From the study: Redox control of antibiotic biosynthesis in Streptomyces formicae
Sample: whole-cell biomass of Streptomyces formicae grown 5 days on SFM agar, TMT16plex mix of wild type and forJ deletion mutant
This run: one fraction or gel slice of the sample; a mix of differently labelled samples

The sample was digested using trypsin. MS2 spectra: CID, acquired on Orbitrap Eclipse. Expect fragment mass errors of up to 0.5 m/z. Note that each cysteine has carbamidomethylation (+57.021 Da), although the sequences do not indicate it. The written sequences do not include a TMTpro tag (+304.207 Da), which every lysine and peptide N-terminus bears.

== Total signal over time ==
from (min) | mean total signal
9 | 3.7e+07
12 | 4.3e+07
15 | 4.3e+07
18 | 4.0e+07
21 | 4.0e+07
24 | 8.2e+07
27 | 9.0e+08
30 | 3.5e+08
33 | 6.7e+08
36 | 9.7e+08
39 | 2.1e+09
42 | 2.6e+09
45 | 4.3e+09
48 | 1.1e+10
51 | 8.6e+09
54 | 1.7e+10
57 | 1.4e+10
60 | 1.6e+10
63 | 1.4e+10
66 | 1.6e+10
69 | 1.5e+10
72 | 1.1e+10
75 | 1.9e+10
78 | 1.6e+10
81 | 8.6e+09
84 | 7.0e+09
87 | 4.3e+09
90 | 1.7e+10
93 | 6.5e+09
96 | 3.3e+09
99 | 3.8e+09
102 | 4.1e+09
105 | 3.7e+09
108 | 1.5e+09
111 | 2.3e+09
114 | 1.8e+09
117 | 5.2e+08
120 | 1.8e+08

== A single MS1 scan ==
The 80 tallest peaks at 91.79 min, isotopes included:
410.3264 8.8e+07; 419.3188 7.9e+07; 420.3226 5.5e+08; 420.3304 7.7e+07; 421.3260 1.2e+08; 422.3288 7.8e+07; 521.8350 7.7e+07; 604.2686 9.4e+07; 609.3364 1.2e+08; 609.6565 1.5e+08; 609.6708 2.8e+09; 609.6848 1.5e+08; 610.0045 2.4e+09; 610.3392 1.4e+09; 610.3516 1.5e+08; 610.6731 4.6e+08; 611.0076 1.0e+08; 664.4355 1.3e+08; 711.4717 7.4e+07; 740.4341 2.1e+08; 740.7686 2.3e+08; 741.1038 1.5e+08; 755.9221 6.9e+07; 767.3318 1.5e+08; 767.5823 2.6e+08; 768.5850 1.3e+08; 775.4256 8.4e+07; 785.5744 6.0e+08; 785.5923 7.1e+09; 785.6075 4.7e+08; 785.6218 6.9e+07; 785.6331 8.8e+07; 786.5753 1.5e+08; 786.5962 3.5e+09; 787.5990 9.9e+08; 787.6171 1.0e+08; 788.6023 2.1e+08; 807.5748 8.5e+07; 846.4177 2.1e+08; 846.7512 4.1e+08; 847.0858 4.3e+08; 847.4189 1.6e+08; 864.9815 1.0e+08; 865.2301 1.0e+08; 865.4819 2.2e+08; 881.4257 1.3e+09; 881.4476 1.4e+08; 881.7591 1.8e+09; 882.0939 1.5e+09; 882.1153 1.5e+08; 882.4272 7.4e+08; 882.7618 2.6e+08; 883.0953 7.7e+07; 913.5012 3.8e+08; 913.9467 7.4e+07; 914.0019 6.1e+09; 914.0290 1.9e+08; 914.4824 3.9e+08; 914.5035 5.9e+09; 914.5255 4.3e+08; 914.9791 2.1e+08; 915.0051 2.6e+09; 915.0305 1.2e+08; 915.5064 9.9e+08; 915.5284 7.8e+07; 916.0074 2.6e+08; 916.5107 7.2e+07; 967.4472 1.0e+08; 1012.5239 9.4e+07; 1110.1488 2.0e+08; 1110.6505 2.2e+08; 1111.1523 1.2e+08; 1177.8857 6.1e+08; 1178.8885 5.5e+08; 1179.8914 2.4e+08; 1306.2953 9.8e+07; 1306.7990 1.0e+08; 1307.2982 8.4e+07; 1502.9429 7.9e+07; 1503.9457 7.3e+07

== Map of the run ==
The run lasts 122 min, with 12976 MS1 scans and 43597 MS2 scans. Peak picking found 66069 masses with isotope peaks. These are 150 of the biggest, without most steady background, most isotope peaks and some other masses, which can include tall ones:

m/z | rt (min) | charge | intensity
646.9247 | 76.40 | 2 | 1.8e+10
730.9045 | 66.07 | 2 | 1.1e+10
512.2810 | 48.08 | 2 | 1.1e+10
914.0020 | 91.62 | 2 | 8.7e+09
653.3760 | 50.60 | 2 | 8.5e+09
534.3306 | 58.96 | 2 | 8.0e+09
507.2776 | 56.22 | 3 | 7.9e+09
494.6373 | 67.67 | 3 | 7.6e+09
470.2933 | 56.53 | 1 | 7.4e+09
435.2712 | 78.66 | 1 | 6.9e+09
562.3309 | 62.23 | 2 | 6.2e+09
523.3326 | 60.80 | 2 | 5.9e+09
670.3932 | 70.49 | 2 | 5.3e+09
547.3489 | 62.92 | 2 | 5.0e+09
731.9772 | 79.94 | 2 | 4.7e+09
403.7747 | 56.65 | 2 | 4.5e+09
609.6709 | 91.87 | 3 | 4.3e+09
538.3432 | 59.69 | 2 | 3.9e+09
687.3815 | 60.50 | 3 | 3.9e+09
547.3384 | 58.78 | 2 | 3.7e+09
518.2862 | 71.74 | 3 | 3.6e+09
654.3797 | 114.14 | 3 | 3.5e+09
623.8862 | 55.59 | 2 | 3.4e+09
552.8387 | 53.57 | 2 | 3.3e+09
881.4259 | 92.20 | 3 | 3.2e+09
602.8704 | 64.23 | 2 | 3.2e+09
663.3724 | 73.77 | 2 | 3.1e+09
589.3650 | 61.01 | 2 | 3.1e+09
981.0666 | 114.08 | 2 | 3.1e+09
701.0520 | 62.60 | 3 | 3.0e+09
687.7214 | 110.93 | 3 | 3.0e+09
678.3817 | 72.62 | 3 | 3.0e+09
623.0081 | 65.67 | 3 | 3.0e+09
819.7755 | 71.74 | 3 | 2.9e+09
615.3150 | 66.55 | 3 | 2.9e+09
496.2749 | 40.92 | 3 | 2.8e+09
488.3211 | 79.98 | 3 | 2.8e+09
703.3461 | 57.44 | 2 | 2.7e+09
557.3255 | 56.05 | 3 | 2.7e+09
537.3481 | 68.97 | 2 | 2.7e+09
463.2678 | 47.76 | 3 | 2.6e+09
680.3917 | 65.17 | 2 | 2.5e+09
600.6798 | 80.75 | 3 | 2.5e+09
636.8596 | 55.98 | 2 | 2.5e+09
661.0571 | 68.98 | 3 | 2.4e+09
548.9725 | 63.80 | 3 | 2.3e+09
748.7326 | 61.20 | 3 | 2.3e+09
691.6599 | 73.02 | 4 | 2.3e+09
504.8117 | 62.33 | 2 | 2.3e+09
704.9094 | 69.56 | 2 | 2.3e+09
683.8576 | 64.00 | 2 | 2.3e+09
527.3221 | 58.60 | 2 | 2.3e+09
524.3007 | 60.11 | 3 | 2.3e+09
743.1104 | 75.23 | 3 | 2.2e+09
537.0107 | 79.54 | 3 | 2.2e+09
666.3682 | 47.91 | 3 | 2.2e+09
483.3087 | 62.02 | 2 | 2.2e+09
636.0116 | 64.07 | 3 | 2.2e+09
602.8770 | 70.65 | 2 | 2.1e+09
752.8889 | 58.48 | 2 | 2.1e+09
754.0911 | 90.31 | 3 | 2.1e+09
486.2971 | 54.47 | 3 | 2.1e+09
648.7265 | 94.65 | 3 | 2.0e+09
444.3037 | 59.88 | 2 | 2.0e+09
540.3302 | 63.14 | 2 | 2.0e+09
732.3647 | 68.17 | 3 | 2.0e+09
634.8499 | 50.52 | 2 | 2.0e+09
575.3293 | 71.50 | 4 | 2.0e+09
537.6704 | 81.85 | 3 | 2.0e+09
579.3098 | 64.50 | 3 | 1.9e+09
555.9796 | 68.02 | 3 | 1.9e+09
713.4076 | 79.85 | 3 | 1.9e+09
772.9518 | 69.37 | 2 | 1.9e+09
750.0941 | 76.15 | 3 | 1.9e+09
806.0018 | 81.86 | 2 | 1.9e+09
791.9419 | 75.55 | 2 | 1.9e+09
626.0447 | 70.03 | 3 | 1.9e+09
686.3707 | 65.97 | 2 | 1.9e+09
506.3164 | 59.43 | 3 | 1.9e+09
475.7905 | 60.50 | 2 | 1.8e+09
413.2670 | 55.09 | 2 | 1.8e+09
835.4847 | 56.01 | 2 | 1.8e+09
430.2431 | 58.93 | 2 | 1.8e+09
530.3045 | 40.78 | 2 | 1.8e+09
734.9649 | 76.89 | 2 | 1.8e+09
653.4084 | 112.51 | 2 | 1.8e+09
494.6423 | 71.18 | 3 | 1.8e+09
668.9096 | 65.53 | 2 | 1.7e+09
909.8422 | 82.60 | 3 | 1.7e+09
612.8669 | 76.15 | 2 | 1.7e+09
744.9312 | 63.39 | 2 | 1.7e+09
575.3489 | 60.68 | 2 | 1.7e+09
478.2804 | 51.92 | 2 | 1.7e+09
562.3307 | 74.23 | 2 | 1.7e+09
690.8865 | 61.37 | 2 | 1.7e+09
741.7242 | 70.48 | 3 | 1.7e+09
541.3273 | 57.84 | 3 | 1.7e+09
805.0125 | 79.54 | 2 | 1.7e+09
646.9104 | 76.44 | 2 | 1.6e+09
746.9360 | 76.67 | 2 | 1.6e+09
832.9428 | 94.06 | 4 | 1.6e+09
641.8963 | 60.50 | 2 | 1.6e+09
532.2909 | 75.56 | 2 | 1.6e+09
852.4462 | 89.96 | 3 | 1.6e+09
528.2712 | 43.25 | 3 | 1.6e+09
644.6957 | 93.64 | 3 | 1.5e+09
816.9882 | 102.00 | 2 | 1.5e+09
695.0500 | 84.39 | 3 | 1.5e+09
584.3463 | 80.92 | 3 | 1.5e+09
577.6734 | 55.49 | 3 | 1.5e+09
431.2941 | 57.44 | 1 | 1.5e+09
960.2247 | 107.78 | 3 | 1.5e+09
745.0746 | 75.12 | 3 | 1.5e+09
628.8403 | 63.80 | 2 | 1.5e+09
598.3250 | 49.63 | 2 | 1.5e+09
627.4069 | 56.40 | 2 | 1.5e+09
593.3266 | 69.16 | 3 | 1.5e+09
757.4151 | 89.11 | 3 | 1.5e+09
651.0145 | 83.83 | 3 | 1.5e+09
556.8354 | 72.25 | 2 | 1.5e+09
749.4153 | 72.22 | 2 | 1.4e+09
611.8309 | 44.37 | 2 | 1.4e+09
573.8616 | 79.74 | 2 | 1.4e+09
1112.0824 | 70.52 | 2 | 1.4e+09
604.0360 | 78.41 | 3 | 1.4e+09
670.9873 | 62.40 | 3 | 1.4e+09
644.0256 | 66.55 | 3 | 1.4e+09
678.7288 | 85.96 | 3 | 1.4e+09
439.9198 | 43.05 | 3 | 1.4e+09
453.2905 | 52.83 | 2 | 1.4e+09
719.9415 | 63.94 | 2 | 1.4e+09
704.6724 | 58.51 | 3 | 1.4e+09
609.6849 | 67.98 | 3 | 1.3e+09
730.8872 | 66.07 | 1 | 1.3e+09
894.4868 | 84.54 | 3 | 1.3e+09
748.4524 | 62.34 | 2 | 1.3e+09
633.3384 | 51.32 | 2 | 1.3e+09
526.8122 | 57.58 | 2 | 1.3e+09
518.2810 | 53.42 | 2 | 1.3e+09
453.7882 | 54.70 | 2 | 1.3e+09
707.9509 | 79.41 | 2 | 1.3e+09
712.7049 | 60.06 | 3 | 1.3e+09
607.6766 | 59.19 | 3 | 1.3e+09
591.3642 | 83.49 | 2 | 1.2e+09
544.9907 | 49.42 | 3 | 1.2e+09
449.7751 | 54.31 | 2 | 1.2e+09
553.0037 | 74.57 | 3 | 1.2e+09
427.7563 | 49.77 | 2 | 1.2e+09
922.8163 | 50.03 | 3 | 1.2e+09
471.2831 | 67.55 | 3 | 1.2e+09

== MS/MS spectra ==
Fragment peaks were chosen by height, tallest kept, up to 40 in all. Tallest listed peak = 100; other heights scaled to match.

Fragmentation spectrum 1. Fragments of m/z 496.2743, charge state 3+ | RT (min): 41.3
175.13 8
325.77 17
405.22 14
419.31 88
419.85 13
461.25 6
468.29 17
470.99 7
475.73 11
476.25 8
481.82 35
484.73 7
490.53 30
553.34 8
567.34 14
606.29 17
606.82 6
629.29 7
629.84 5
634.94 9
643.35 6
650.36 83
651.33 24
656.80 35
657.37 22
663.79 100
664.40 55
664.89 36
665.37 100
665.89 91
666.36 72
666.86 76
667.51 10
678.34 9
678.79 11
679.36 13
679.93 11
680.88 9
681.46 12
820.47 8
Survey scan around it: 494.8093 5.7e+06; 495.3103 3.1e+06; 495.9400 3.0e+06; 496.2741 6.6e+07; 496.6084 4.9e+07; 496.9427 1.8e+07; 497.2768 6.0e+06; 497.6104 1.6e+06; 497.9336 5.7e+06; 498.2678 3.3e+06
Proposed peptide: YVNRPGGYTR [very strong]
Annotated peaks: {"175.13": "y1+", "325.77": "y6++", "419.31": "b4++", "468.29": "b1+", "490.53": "precursor-H2O+++", "553.34": "y5+", "567.34": "b2+", "606.29": "b8++", "650.36": "y6+", "651.33": "y6+ isotope", "656.80": "b9++", "664.40": "b3-NH3+", "681.46": "b3+", "820.47": "b4-NH3+"}

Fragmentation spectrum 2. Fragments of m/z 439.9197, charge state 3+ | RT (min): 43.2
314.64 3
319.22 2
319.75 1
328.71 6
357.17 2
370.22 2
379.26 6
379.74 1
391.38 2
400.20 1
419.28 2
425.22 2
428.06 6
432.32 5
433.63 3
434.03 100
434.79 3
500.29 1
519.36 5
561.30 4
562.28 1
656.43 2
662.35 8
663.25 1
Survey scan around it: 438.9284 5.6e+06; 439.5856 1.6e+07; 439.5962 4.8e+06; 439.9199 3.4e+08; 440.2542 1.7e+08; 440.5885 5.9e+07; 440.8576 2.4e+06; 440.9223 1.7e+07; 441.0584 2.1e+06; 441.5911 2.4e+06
Proposed peptide: ITHTEISGR [very strong]
Annotated peaks: {"319.22": "y3+", "328.71": "b3++", "370.22": "b4-H2O++", "379.26": "b4++", "432.32": "y4+", "434.03": "precursor-H2O+++", "519.36": "b2+", "561.30": "y5+", "562.28": "y5+ isotope", "662.35": "y6+", "663.25": "y6+ isotope"}

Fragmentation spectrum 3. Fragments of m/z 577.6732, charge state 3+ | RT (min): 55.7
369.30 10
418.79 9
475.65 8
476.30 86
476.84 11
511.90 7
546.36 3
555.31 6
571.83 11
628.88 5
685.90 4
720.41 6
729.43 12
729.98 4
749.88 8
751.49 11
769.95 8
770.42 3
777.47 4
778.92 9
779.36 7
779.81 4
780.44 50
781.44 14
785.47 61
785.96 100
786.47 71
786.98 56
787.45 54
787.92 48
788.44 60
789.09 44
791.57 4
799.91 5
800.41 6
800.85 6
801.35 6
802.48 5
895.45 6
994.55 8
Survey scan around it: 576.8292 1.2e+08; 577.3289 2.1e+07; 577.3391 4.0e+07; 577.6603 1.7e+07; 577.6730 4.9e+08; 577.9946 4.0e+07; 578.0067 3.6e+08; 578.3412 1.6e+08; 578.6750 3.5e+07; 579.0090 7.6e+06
Proposed peptide: KVDASFGGSVR [very strong]
Annotated peaks: {"369.30": "b1++", "418.79": "b2++", "476.30": "b3++", "511.90": "b4++", "555.31": "b5++", "571.83": "precursor-H2O+++", "628.88": "b6++", "685.90": "b8++", "729.43": "b9++", "769.95": "b10-H2O++", "778.92": "b10++", "780.44": "y8+", "781.44": "y8+ isotope", "895.45": "y9+", "994.55": "y10+"}

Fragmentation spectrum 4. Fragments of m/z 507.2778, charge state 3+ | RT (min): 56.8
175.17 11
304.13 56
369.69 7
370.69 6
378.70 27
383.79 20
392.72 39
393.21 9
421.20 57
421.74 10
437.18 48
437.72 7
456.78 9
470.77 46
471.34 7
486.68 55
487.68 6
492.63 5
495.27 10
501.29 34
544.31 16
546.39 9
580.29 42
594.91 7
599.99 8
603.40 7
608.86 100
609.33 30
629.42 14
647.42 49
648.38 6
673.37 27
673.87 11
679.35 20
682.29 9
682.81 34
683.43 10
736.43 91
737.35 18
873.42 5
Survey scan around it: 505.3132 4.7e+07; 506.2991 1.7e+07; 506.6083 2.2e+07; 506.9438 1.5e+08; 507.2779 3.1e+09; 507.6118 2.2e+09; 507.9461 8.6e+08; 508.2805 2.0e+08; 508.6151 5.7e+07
Proposed peptide: ALGTHGVFEER [very strong]
Annotated peaks: {"175.17": "y1+", "304.13": "y2+", "383.79": "b5-H2O++", "392.72": "b5++", "421.20": "b6++", "437.18": "y7++", "470.77": "b7++", "501.29": "precursor-H2O+++", "544.31": "b8++", "546.39": "b3+", "580.29": "y4+", "599.99": "b9-H2O++", "608.86": "b9++", "629.42": "b4-H2O+", "647.42": "b4+", "648.38": "b4+ isotope", "673.37": "b10++", "679.35": "y5+", "736.43": "y6+", "737.35": "y6+ isotope", "873.42": "y7+"}

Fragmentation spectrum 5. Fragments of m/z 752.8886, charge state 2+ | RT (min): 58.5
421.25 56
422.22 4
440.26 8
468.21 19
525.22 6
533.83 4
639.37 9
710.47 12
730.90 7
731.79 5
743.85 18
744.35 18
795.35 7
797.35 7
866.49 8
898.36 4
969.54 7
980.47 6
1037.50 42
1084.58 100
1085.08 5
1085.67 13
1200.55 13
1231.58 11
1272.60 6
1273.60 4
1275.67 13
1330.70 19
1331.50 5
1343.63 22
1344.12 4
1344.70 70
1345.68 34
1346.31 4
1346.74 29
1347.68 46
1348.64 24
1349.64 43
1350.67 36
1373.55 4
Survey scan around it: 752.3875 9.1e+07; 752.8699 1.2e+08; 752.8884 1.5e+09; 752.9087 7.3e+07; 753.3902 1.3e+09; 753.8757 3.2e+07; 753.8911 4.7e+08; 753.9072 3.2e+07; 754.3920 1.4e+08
Proposed peptide: YGNASTADFVR [very strong]
Annotated peaks: {"421.25": "y3+", "422.22": "y3+ isotope", "440.26": "a1+", "468.21": "b1+", "525.22": "b2+", "639.37": "b3+", "710.47": "b4+", "743.85": "precursor-H2O++", "795.35": "y7+", "797.35": "b5+", "866.49": "y8+", "898.36": "b6+", "969.54": "b7+", "980.47": "y9+", "1037.50": "y10+", "1084.58": "b8+", "1231.58": "b9+", "1330.70": "b10+", "1331.50": "b10+ isotope"}

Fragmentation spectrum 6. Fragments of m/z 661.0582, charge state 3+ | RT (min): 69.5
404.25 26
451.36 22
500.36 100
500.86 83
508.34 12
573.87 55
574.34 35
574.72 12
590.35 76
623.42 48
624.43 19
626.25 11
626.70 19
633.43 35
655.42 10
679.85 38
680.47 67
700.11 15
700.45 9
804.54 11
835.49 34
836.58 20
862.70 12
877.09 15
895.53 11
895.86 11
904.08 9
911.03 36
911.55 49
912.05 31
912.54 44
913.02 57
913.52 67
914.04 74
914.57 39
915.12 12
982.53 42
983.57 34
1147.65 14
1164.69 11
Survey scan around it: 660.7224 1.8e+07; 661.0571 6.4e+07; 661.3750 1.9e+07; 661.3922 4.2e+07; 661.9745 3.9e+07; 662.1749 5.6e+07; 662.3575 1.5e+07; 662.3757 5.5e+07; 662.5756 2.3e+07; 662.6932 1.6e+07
Proposed peptide: FKDFPDTAK [strong]
Annotated peaks: {"451.36": "y1+", "500.36": "b3++", "573.87": "b4++", "623.42": "y3+", "624.43": "y3+ isotope", "655.42": "precursor-H2O+++", "679.85": "b6++", "835.49": "y5+", "836.58": "y5+ isotope", "982.53": "y6+"}

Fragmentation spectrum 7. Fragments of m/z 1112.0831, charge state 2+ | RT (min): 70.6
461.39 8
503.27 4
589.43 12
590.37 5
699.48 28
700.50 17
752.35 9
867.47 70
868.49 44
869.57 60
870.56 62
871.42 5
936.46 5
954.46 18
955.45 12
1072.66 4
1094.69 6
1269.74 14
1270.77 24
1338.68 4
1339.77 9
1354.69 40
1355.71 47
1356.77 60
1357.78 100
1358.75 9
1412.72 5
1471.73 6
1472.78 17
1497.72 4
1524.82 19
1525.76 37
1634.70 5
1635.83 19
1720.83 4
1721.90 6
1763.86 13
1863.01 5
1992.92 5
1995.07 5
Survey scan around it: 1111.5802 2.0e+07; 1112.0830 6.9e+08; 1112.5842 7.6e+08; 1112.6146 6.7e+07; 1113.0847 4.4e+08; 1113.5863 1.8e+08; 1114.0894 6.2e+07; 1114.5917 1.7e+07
Proposed peptide: GVQYDSPTSDGLPVTGIGR [strong]
Annotated peaks: {"461.39": "b2+", "503.27": "y5+", "589.43": "b3+", "590.37": "b3+ isotope", "699.48": "y7+", "752.35": "b4+", "867.47": "b5+", "868.49": "b5+ isotope", "869.57": "y9+", "936.46": "b6-H2O+", "954.46": "b6+", "955.45": "b6+ isotope", "1269.74": "y13+", "1338.68": "y14-H2O+", "1339.77": "y14-NH3+", "1354.69": "b10+", "1356.77": "y14+", "1471.73": "y15+", "1524.82": "b12+", "1720.83": "b14+"}

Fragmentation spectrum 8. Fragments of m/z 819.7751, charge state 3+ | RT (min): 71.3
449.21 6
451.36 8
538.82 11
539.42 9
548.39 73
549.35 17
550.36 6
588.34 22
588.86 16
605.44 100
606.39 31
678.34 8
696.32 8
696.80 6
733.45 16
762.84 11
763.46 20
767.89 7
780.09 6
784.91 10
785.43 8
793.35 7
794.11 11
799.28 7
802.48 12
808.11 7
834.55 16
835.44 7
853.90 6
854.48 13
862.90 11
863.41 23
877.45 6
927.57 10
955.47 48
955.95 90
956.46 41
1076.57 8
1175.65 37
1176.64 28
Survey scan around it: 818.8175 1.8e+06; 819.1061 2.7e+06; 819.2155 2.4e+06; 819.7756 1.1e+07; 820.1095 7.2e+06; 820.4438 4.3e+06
Proposed peptide: SLEENQAVSFDVTQGPK [very strong]
Annotated peaks: {"451.36": "y1+", "538.82": "b7++", "548.39": "y2+", "549.35": "y2+ isotope", "588.34": "b8++ or y3-NH3+", "605.44": "y3+", "696.32": "b10-H2O++", "733.45": "y4+", "762.84": "b11++", "763.46": "b4+", "834.55": "y5+", "835.44": "y5+ isotope", "853.90": "b13-H2O++", "863.41": "b13++", "877.45": "b5+", "955.95": "b15++", "1076.57": "b7+", "1175.65": "b8+", "1176.64": "b8+ isotope"}

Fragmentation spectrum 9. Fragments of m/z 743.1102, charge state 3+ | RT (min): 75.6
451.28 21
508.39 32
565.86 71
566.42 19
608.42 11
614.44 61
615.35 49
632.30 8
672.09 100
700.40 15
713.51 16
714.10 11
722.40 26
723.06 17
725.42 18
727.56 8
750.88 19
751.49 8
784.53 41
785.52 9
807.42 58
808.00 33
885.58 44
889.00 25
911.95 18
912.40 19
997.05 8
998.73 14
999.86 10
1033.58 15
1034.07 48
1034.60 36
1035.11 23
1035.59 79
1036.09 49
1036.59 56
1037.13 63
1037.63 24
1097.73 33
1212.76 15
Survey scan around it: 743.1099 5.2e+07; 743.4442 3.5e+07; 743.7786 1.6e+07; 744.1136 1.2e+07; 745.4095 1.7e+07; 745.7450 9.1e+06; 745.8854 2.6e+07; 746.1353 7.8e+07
Proposed peptide: YKDDVITGLYK [very strong]
Annotated peaks: {"451.28": "y1+", "508.39": "b3++", "565.86": "b4++", "614.44": "y2+", "672.09": "b6++", "713.51": "b7-H2O++", "722.40": "b7++", "727.56": "y3+", "750.88": "b8++", "784.53": "y4+", "785.52": "y4+ isotope", "807.42": "b9++", "885.58": "y5+", "889.00": "b10++", "998.73": "y6+", "999.86": "y6+ isotope", "1097.73": "y7+", "1212.76": "y8+"}

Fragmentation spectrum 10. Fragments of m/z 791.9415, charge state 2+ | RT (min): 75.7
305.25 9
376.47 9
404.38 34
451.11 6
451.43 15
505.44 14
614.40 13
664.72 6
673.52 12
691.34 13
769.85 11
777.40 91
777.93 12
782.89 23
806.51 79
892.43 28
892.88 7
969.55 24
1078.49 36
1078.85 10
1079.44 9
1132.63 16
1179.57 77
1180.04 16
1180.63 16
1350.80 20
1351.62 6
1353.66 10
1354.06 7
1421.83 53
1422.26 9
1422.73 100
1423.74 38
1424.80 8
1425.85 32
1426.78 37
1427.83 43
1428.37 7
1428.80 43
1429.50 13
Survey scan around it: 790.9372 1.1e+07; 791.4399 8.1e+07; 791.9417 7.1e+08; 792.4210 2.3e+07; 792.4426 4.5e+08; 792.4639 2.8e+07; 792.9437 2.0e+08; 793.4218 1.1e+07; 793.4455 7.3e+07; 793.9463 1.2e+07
Proposed peptide: VTWDYYK [very strong]
Annotated peaks: {"376.47": "a1+", "404.38": "b1+", "451.43": "y1+", "505.44": "b2+", "614.40": "y2+", "673.52": "b3-H2O+", "691.34": "b3+", "777.40": "y3+", "782.89": "precursor-H2O++", "806.51": "b4+", "892.43": "y4+", "969.55": "b5+", "1078.49": "y5+", "1132.63": "b6+", "1179.57": "y6+"}

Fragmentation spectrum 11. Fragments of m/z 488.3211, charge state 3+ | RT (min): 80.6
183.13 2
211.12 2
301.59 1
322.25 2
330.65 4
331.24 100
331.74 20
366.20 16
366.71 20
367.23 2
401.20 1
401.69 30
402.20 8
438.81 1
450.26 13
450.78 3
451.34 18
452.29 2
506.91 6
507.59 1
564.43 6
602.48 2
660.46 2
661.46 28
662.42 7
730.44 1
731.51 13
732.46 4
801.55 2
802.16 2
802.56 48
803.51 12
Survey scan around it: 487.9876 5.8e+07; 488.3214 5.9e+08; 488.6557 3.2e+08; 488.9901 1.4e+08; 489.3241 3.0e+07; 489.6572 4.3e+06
Proposed peptide: LALEAPLK [very strong]
Annotated peaks: {"331.24": "y3++", "366.20": "b4++", "401.69": "b5++", "450.26": "b6++", "451.34": "y1+", "452.29": "y1+ isotope", "506.91": "b7++", "564.43": "y2+", "602.48": "b3+", "661.46": "y3+", "662.42": "y3+ isotope", "731.51": "b4+", "802.56": "b5+", "803.51": "b5+ isotope"}

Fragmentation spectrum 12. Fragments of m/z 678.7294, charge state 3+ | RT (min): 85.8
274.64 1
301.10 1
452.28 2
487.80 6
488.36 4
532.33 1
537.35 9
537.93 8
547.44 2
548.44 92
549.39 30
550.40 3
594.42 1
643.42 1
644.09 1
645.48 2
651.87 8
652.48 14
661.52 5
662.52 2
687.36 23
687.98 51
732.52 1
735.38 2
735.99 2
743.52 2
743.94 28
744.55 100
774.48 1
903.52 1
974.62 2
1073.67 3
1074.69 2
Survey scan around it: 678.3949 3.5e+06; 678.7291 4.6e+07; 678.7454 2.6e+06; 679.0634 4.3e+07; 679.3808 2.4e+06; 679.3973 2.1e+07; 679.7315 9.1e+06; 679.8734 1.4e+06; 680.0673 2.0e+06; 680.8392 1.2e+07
Proposed peptide: GAVLEEAVNDALPK [very strong]
Annotated peaks: {"452.28": "b6++", "487.80": "b7++", "537.35": "b8++", "548.44": "y2+", "549.39": "y2+ isotope", "645.48": "b4+", "651.87": "b10++", "661.52": "y3+", "662.52": "y3+ isotope", "687.36": "b11++", "732.52": "y4+", "743.94": "b12++", "774.48": "b5+", "903.52": "b6+", "974.62": "b7+", "1073.67": "b8+", "1074.69": "b8+ isotope"}

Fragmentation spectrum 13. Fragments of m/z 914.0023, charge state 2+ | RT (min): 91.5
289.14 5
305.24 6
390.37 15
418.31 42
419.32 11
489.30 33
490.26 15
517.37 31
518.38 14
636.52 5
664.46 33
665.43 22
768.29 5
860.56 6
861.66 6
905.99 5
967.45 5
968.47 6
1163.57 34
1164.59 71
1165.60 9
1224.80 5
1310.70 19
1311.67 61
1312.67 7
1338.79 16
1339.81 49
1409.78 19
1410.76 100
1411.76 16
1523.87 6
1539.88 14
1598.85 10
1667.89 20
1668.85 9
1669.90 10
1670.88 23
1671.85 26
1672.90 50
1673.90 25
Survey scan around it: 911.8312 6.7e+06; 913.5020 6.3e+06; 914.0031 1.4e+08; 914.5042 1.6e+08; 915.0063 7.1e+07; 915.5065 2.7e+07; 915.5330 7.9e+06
Proposed peptide: IVFPVSIYDAENR [very strong]
Annotated peaks: {"289.14": "y2+", "390.37": "a1+", "418.31": "b1+ or y3+", "489.30": "y4+", "490.26": "y4+ isotope", "517.37": "b2+", "518.38": "b2+ isotope", "636.52": "a3+", "664.46": "b3+", "860.56": "b5+", "967.45": "y8+", "1163.57": "y10+", "1310.70": "y11+", "1338.79": "b9+", "1409.78": "b10+ or y12+"}

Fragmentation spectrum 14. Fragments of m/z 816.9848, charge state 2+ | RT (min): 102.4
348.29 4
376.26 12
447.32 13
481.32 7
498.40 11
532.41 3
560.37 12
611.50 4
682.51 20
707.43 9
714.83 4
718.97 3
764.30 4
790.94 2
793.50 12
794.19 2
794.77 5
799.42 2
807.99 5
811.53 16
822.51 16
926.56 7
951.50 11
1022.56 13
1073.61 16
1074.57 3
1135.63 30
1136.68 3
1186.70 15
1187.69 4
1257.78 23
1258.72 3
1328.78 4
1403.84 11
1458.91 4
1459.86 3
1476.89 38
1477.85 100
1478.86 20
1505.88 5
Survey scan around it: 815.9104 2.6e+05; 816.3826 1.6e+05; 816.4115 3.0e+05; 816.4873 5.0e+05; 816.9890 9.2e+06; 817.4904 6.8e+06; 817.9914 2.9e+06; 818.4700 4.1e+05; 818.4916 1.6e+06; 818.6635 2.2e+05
Proposed peptide: AALFDEALPLLR [very strong]
Annotated peaks: {"348.29": "a1+", "376.26": "b1+", "447.32": "b2+", "481.32": "y4-NH3+", "498.40": "y4+", "532.41": "a3+", "560.37": "b3+", "611.50": "y5+", "682.51": "y6+", "707.43": "b4+", "793.50": "y7-H2O+", "807.99": "precursor-H2O++", "811.53": "y7+", "822.51": "b5+", "926.56": "y8+", "951.50": "b6+", "1022.56": "b7+", "1073.61": "y9+", "1074.57": "y9+ isotope", "1135.63": "b8+", "1136.68": "b8+ isotope", "1186.70": "y10+", "1187.69": "y10+ isotope", "1257.78": "y11+", "1258.72": "y11+ isotope", "1328.78": "b10-NH3+", "1458.91": "b11+", "1459.86": "b11+ isotope"}

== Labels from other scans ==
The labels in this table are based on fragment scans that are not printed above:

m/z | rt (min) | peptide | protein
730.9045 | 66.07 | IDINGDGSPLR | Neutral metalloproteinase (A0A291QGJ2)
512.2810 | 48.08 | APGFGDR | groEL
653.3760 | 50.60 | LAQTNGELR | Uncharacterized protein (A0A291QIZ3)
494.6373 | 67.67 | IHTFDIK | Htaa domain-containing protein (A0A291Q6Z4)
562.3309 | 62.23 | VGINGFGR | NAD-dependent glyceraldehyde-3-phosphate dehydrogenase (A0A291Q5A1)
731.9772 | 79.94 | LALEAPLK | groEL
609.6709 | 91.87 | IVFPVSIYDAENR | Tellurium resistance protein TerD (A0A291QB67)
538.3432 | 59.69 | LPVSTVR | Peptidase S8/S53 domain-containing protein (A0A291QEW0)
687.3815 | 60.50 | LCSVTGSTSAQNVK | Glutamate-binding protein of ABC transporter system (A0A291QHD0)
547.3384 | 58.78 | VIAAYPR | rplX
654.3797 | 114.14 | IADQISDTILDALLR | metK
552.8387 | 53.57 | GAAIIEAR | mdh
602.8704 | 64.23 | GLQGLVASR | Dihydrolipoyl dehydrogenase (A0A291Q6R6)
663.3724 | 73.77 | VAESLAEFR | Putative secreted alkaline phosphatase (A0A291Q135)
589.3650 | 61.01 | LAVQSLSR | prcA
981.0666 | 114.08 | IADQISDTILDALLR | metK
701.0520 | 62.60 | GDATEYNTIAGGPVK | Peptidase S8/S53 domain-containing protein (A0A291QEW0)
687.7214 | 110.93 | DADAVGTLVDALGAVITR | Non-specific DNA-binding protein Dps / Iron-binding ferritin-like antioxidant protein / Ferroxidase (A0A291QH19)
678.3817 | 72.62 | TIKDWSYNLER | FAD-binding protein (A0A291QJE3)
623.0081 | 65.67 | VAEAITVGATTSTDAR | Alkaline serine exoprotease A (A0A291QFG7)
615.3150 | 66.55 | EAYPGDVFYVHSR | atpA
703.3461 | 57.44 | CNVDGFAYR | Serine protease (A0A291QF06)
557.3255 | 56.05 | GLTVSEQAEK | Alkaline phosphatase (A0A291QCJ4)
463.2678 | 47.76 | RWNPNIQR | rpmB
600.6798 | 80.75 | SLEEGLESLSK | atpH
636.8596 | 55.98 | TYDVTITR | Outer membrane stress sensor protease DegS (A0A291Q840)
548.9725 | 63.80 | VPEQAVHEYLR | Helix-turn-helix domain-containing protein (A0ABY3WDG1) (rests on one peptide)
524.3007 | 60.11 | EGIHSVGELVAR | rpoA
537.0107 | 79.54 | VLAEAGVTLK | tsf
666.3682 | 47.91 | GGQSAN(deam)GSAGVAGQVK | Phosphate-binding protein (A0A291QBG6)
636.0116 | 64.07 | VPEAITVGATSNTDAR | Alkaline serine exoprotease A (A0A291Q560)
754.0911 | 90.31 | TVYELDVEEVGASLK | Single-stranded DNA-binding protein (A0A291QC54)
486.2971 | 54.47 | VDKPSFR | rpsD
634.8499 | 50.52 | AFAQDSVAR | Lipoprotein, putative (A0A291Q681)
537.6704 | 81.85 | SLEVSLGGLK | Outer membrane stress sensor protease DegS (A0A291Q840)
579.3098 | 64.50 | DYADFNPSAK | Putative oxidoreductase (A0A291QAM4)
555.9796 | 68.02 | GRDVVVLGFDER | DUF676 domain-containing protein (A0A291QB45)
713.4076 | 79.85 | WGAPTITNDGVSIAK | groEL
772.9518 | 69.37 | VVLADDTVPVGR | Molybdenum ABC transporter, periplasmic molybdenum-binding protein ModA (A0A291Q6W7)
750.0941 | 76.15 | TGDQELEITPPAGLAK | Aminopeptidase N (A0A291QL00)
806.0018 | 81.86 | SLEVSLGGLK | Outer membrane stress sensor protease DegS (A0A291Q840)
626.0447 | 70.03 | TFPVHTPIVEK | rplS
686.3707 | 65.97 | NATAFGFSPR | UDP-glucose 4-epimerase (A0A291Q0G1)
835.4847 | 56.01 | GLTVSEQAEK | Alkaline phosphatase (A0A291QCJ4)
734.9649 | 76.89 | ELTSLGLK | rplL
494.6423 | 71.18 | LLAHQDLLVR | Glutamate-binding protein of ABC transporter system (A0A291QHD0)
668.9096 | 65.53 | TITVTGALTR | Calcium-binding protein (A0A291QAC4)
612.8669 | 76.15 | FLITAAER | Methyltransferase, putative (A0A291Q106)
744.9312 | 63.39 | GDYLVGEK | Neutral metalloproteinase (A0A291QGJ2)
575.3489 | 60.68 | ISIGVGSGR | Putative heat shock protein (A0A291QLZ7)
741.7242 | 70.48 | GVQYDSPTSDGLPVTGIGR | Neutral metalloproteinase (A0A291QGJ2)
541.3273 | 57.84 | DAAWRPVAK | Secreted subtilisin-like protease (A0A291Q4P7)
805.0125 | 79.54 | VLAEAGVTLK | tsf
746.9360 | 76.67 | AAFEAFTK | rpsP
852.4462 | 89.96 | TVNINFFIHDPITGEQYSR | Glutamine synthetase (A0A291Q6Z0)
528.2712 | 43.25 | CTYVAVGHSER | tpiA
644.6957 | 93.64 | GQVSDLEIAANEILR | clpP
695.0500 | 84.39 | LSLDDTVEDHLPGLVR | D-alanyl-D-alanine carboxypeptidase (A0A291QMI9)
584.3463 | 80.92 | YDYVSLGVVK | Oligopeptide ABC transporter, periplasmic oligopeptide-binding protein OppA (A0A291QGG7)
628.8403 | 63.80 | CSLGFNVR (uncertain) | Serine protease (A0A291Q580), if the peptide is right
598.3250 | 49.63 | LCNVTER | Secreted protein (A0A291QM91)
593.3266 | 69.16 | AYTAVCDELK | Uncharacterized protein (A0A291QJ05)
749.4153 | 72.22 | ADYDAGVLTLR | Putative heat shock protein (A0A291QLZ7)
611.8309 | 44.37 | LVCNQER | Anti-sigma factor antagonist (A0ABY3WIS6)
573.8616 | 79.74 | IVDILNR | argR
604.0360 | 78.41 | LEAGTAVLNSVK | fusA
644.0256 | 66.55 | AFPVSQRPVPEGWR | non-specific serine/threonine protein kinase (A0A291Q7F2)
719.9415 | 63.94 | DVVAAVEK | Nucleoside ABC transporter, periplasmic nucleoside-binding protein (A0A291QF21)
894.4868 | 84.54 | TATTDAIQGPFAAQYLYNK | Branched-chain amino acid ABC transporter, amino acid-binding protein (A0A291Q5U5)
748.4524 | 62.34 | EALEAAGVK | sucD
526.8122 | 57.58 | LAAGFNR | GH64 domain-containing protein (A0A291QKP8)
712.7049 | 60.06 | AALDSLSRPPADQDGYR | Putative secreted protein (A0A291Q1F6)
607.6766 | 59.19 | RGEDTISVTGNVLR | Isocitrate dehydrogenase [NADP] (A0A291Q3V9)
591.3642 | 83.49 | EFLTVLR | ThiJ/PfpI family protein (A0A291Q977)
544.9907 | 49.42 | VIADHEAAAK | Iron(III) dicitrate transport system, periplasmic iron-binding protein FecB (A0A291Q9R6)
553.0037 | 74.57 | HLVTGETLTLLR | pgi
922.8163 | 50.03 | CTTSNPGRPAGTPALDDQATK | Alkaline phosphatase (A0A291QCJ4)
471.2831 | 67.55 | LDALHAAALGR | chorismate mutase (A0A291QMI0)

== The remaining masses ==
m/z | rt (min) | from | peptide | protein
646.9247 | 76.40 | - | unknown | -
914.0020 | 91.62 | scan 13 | IVFPVSIYDAENR | Tellurium resistance protein TerD (A0A291QB67)
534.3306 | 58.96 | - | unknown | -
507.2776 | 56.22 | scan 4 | ALGTHGVFEER | O-methyltransferase (A0A291QIR9)
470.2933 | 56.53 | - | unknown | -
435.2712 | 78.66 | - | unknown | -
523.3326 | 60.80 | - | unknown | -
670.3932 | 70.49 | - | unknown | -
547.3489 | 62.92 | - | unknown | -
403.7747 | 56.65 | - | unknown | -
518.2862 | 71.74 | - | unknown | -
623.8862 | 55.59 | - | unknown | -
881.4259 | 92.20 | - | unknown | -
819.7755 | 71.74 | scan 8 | SLEENQAVSFDVTQGPK | Cold shock protein CspD (A0A291QDS1)
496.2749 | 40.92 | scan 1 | YVNRPGGYTR | rplQ
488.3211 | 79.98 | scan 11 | LALEAPLK | groEL
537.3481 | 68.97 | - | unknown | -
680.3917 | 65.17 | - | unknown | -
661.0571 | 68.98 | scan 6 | FKDFPDTAK | Glutathione hydrolase proenzyme (A0A291QJS0)
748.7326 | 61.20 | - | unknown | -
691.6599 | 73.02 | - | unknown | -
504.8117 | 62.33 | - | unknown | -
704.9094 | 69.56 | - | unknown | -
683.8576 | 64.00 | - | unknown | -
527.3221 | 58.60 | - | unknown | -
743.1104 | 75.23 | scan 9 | YKDDVITGLYK | Dihydrolipoyl dehydrogenase (A0A291Q6R6)
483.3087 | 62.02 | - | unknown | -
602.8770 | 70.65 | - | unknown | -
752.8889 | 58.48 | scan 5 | YGNASTADFVR | Aminopeptidase N (A0A291QGC1)
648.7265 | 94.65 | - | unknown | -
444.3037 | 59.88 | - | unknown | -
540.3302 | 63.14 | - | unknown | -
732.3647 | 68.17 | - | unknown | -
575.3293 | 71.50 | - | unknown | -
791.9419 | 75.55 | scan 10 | VTWDYYK | Neutral metalloproteinase (A0A291Q2C1)
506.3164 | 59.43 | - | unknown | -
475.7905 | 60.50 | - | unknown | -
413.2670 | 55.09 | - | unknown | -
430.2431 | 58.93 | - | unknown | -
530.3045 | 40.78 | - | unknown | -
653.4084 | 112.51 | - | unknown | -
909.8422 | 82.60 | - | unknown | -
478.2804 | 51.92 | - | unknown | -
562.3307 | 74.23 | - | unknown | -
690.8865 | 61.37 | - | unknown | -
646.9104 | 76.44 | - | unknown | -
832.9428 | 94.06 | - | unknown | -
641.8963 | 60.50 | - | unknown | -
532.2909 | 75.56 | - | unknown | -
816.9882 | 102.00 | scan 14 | AALFDEALPLLR | Oxidoreductase (A0A291QJS7)
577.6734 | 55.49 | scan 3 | KVDASFGGSVR | Htaa domain-containing protein (A0A291Q6Z4)
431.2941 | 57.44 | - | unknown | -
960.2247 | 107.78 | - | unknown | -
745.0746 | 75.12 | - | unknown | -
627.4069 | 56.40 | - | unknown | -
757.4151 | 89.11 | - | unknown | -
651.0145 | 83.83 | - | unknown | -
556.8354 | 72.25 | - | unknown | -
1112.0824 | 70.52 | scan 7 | GVQYDSPTSDGLPVTGIGR | Neutral metalloproteinase (A0A291QGJ2)
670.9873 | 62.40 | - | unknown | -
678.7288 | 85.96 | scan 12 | GAVLEEAVNDALPK | tig
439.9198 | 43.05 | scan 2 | ITHTEISGR | Alkaline serine exoprotease A (A0A291Q560)
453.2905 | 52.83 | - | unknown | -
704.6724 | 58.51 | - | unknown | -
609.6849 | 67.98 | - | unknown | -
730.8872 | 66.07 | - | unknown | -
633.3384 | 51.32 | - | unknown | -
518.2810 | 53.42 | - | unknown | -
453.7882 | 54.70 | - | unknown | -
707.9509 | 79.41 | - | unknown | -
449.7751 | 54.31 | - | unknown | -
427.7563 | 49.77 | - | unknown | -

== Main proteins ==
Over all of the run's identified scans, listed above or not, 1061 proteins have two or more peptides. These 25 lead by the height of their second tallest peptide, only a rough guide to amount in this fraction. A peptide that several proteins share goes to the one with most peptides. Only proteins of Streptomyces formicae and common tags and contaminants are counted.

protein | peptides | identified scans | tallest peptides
Chaperonin GroEL (groEL, A0A291QB28) | 31 | 171 | 1.1e+10 4.7e+09 1.9e+09
Peptidase S8/S53 domain-containing protein (KY5_5080, A0A291QEW0) | 29 | 55 | 3.9e+09 3.0e+09 7.6e+08
Dihydrolipoyl dehydrogenase (KY5_2165, A0A291Q6R6) | 7 | 26 | 3.2e+09 2.2e+09 2.4e+08
Outer membrane stress sensor protease DegS (KY5_2774, A0A291Q840) | 21 | 52 | 2.5e+09 2.0e+09 3.5e+08
Glutamate-binding protein of ABC transporter system (KY5_5909c, A0A291QHD0) | 11 | 27 | 3.9e+09 1.8e+09 9.1e+07
Neutral metalloproteinase (KY5_5586c, A0A291QGJ2) | 20 | 106 | 1.1e+10 1.7e+09 1.7e+09
Htaa domain-containing protein (KY5_2268c, A0A291Q6Z4) | 11 | 53 | 7.6e+09 1.5e+09 5.7e+08
Alkaline serine exoprotease A (KY5_1576, A0A291Q560) | 4 | 22 | 2.2e+09 1.4e+09 4.5e+08
Putative heat shock protein (KY5_7554, A0A291QLZ7) | 4 | 17 | 1.7e+09 1.4e+09 9.1e+07
Alkaline phosphatase (KY5_4199c, A0A291QCJ4) | 23 | 79 | 2.7e+09 1.2e+09 5.0e+08
Oxidoreductase (KY5_6677, A0A291QJS7) | 7 | 23 | 1.5e+09 1.2e+09 6.0e+08
Oligopeptide ABC transporter, periplasmic oligopeptide-binding protein OppA (KY5_5630, A0A291QGG7) | 18 | 49 | 1.5e+09 1.1e+09 8.2e+08
Isocitrate dehydrogenase [NADP] (KY5_1371c, A0A291Q3V9) | 7 | 17 | 1.3e+09 1.1e+09 6.0e+08
Elongation factor G (fusA, A0A291QDD4) | 9 | 16 | 1.4e+09 9.9e+08 1.4e+08
Branched-chain amino acid ABC transporter, amino acid-binding protein (KY5_1964, A0A291Q5U5) | 7 | 31 | 1.3e+09 9.5e+08 2.6e+08
Trigger factor (tig, A0A291Q7S0) | 9 | 27 | 1.4e+09 9.4e+08 4.9e+08
O-methyltransferase (KY5_6672c, A0A291QIR9) | 14 | 51 | 7.9e+09 9.1e+08 3.5e+08
non-specific serine/threonine protein kinase (KY5_2389c, A0A291Q7F2) | 20 | 43 | 1.4e+09 9.0e+08 8.6e+08
DNA-directed RNA polymerase subunit beta' (rpoC, A0A291QEE4) | 20 | 33 | 9.9e+08 8.8e+08 3.1e+08
Chaperone protein DnaK (dnaK, A0ABY3WCL9) | 8 | 28 | 8.7e+08 8.7e+08 1.1e+08
DUF676 domain-containing protein (KY5_3666, A0A291QB45) | 25 | 51 | 1.9e+09 8.5e+08 2.4e+08
Electron transfer flavoprotein, alpha subunit (KY5_0896c, A0A291Q368) | 19 | 35 | 1.0e+09 8.5e+08 6.7e+07
Monooxygenase (KY5_6676, A0A291QJQ1) | 15 | 33 | 1.0e+09 7.5e+08 9.8e+07
Chorismate synthase (aroC, A0A291Q388) | 7 | 15 | 1.0e+09 7.4e+08 3.9e+08
Calcium-binding protein (KY5_3621c, A0A291QAC4) | 3 | 10 | 1.7e+09 7.1e+08 4.9e+06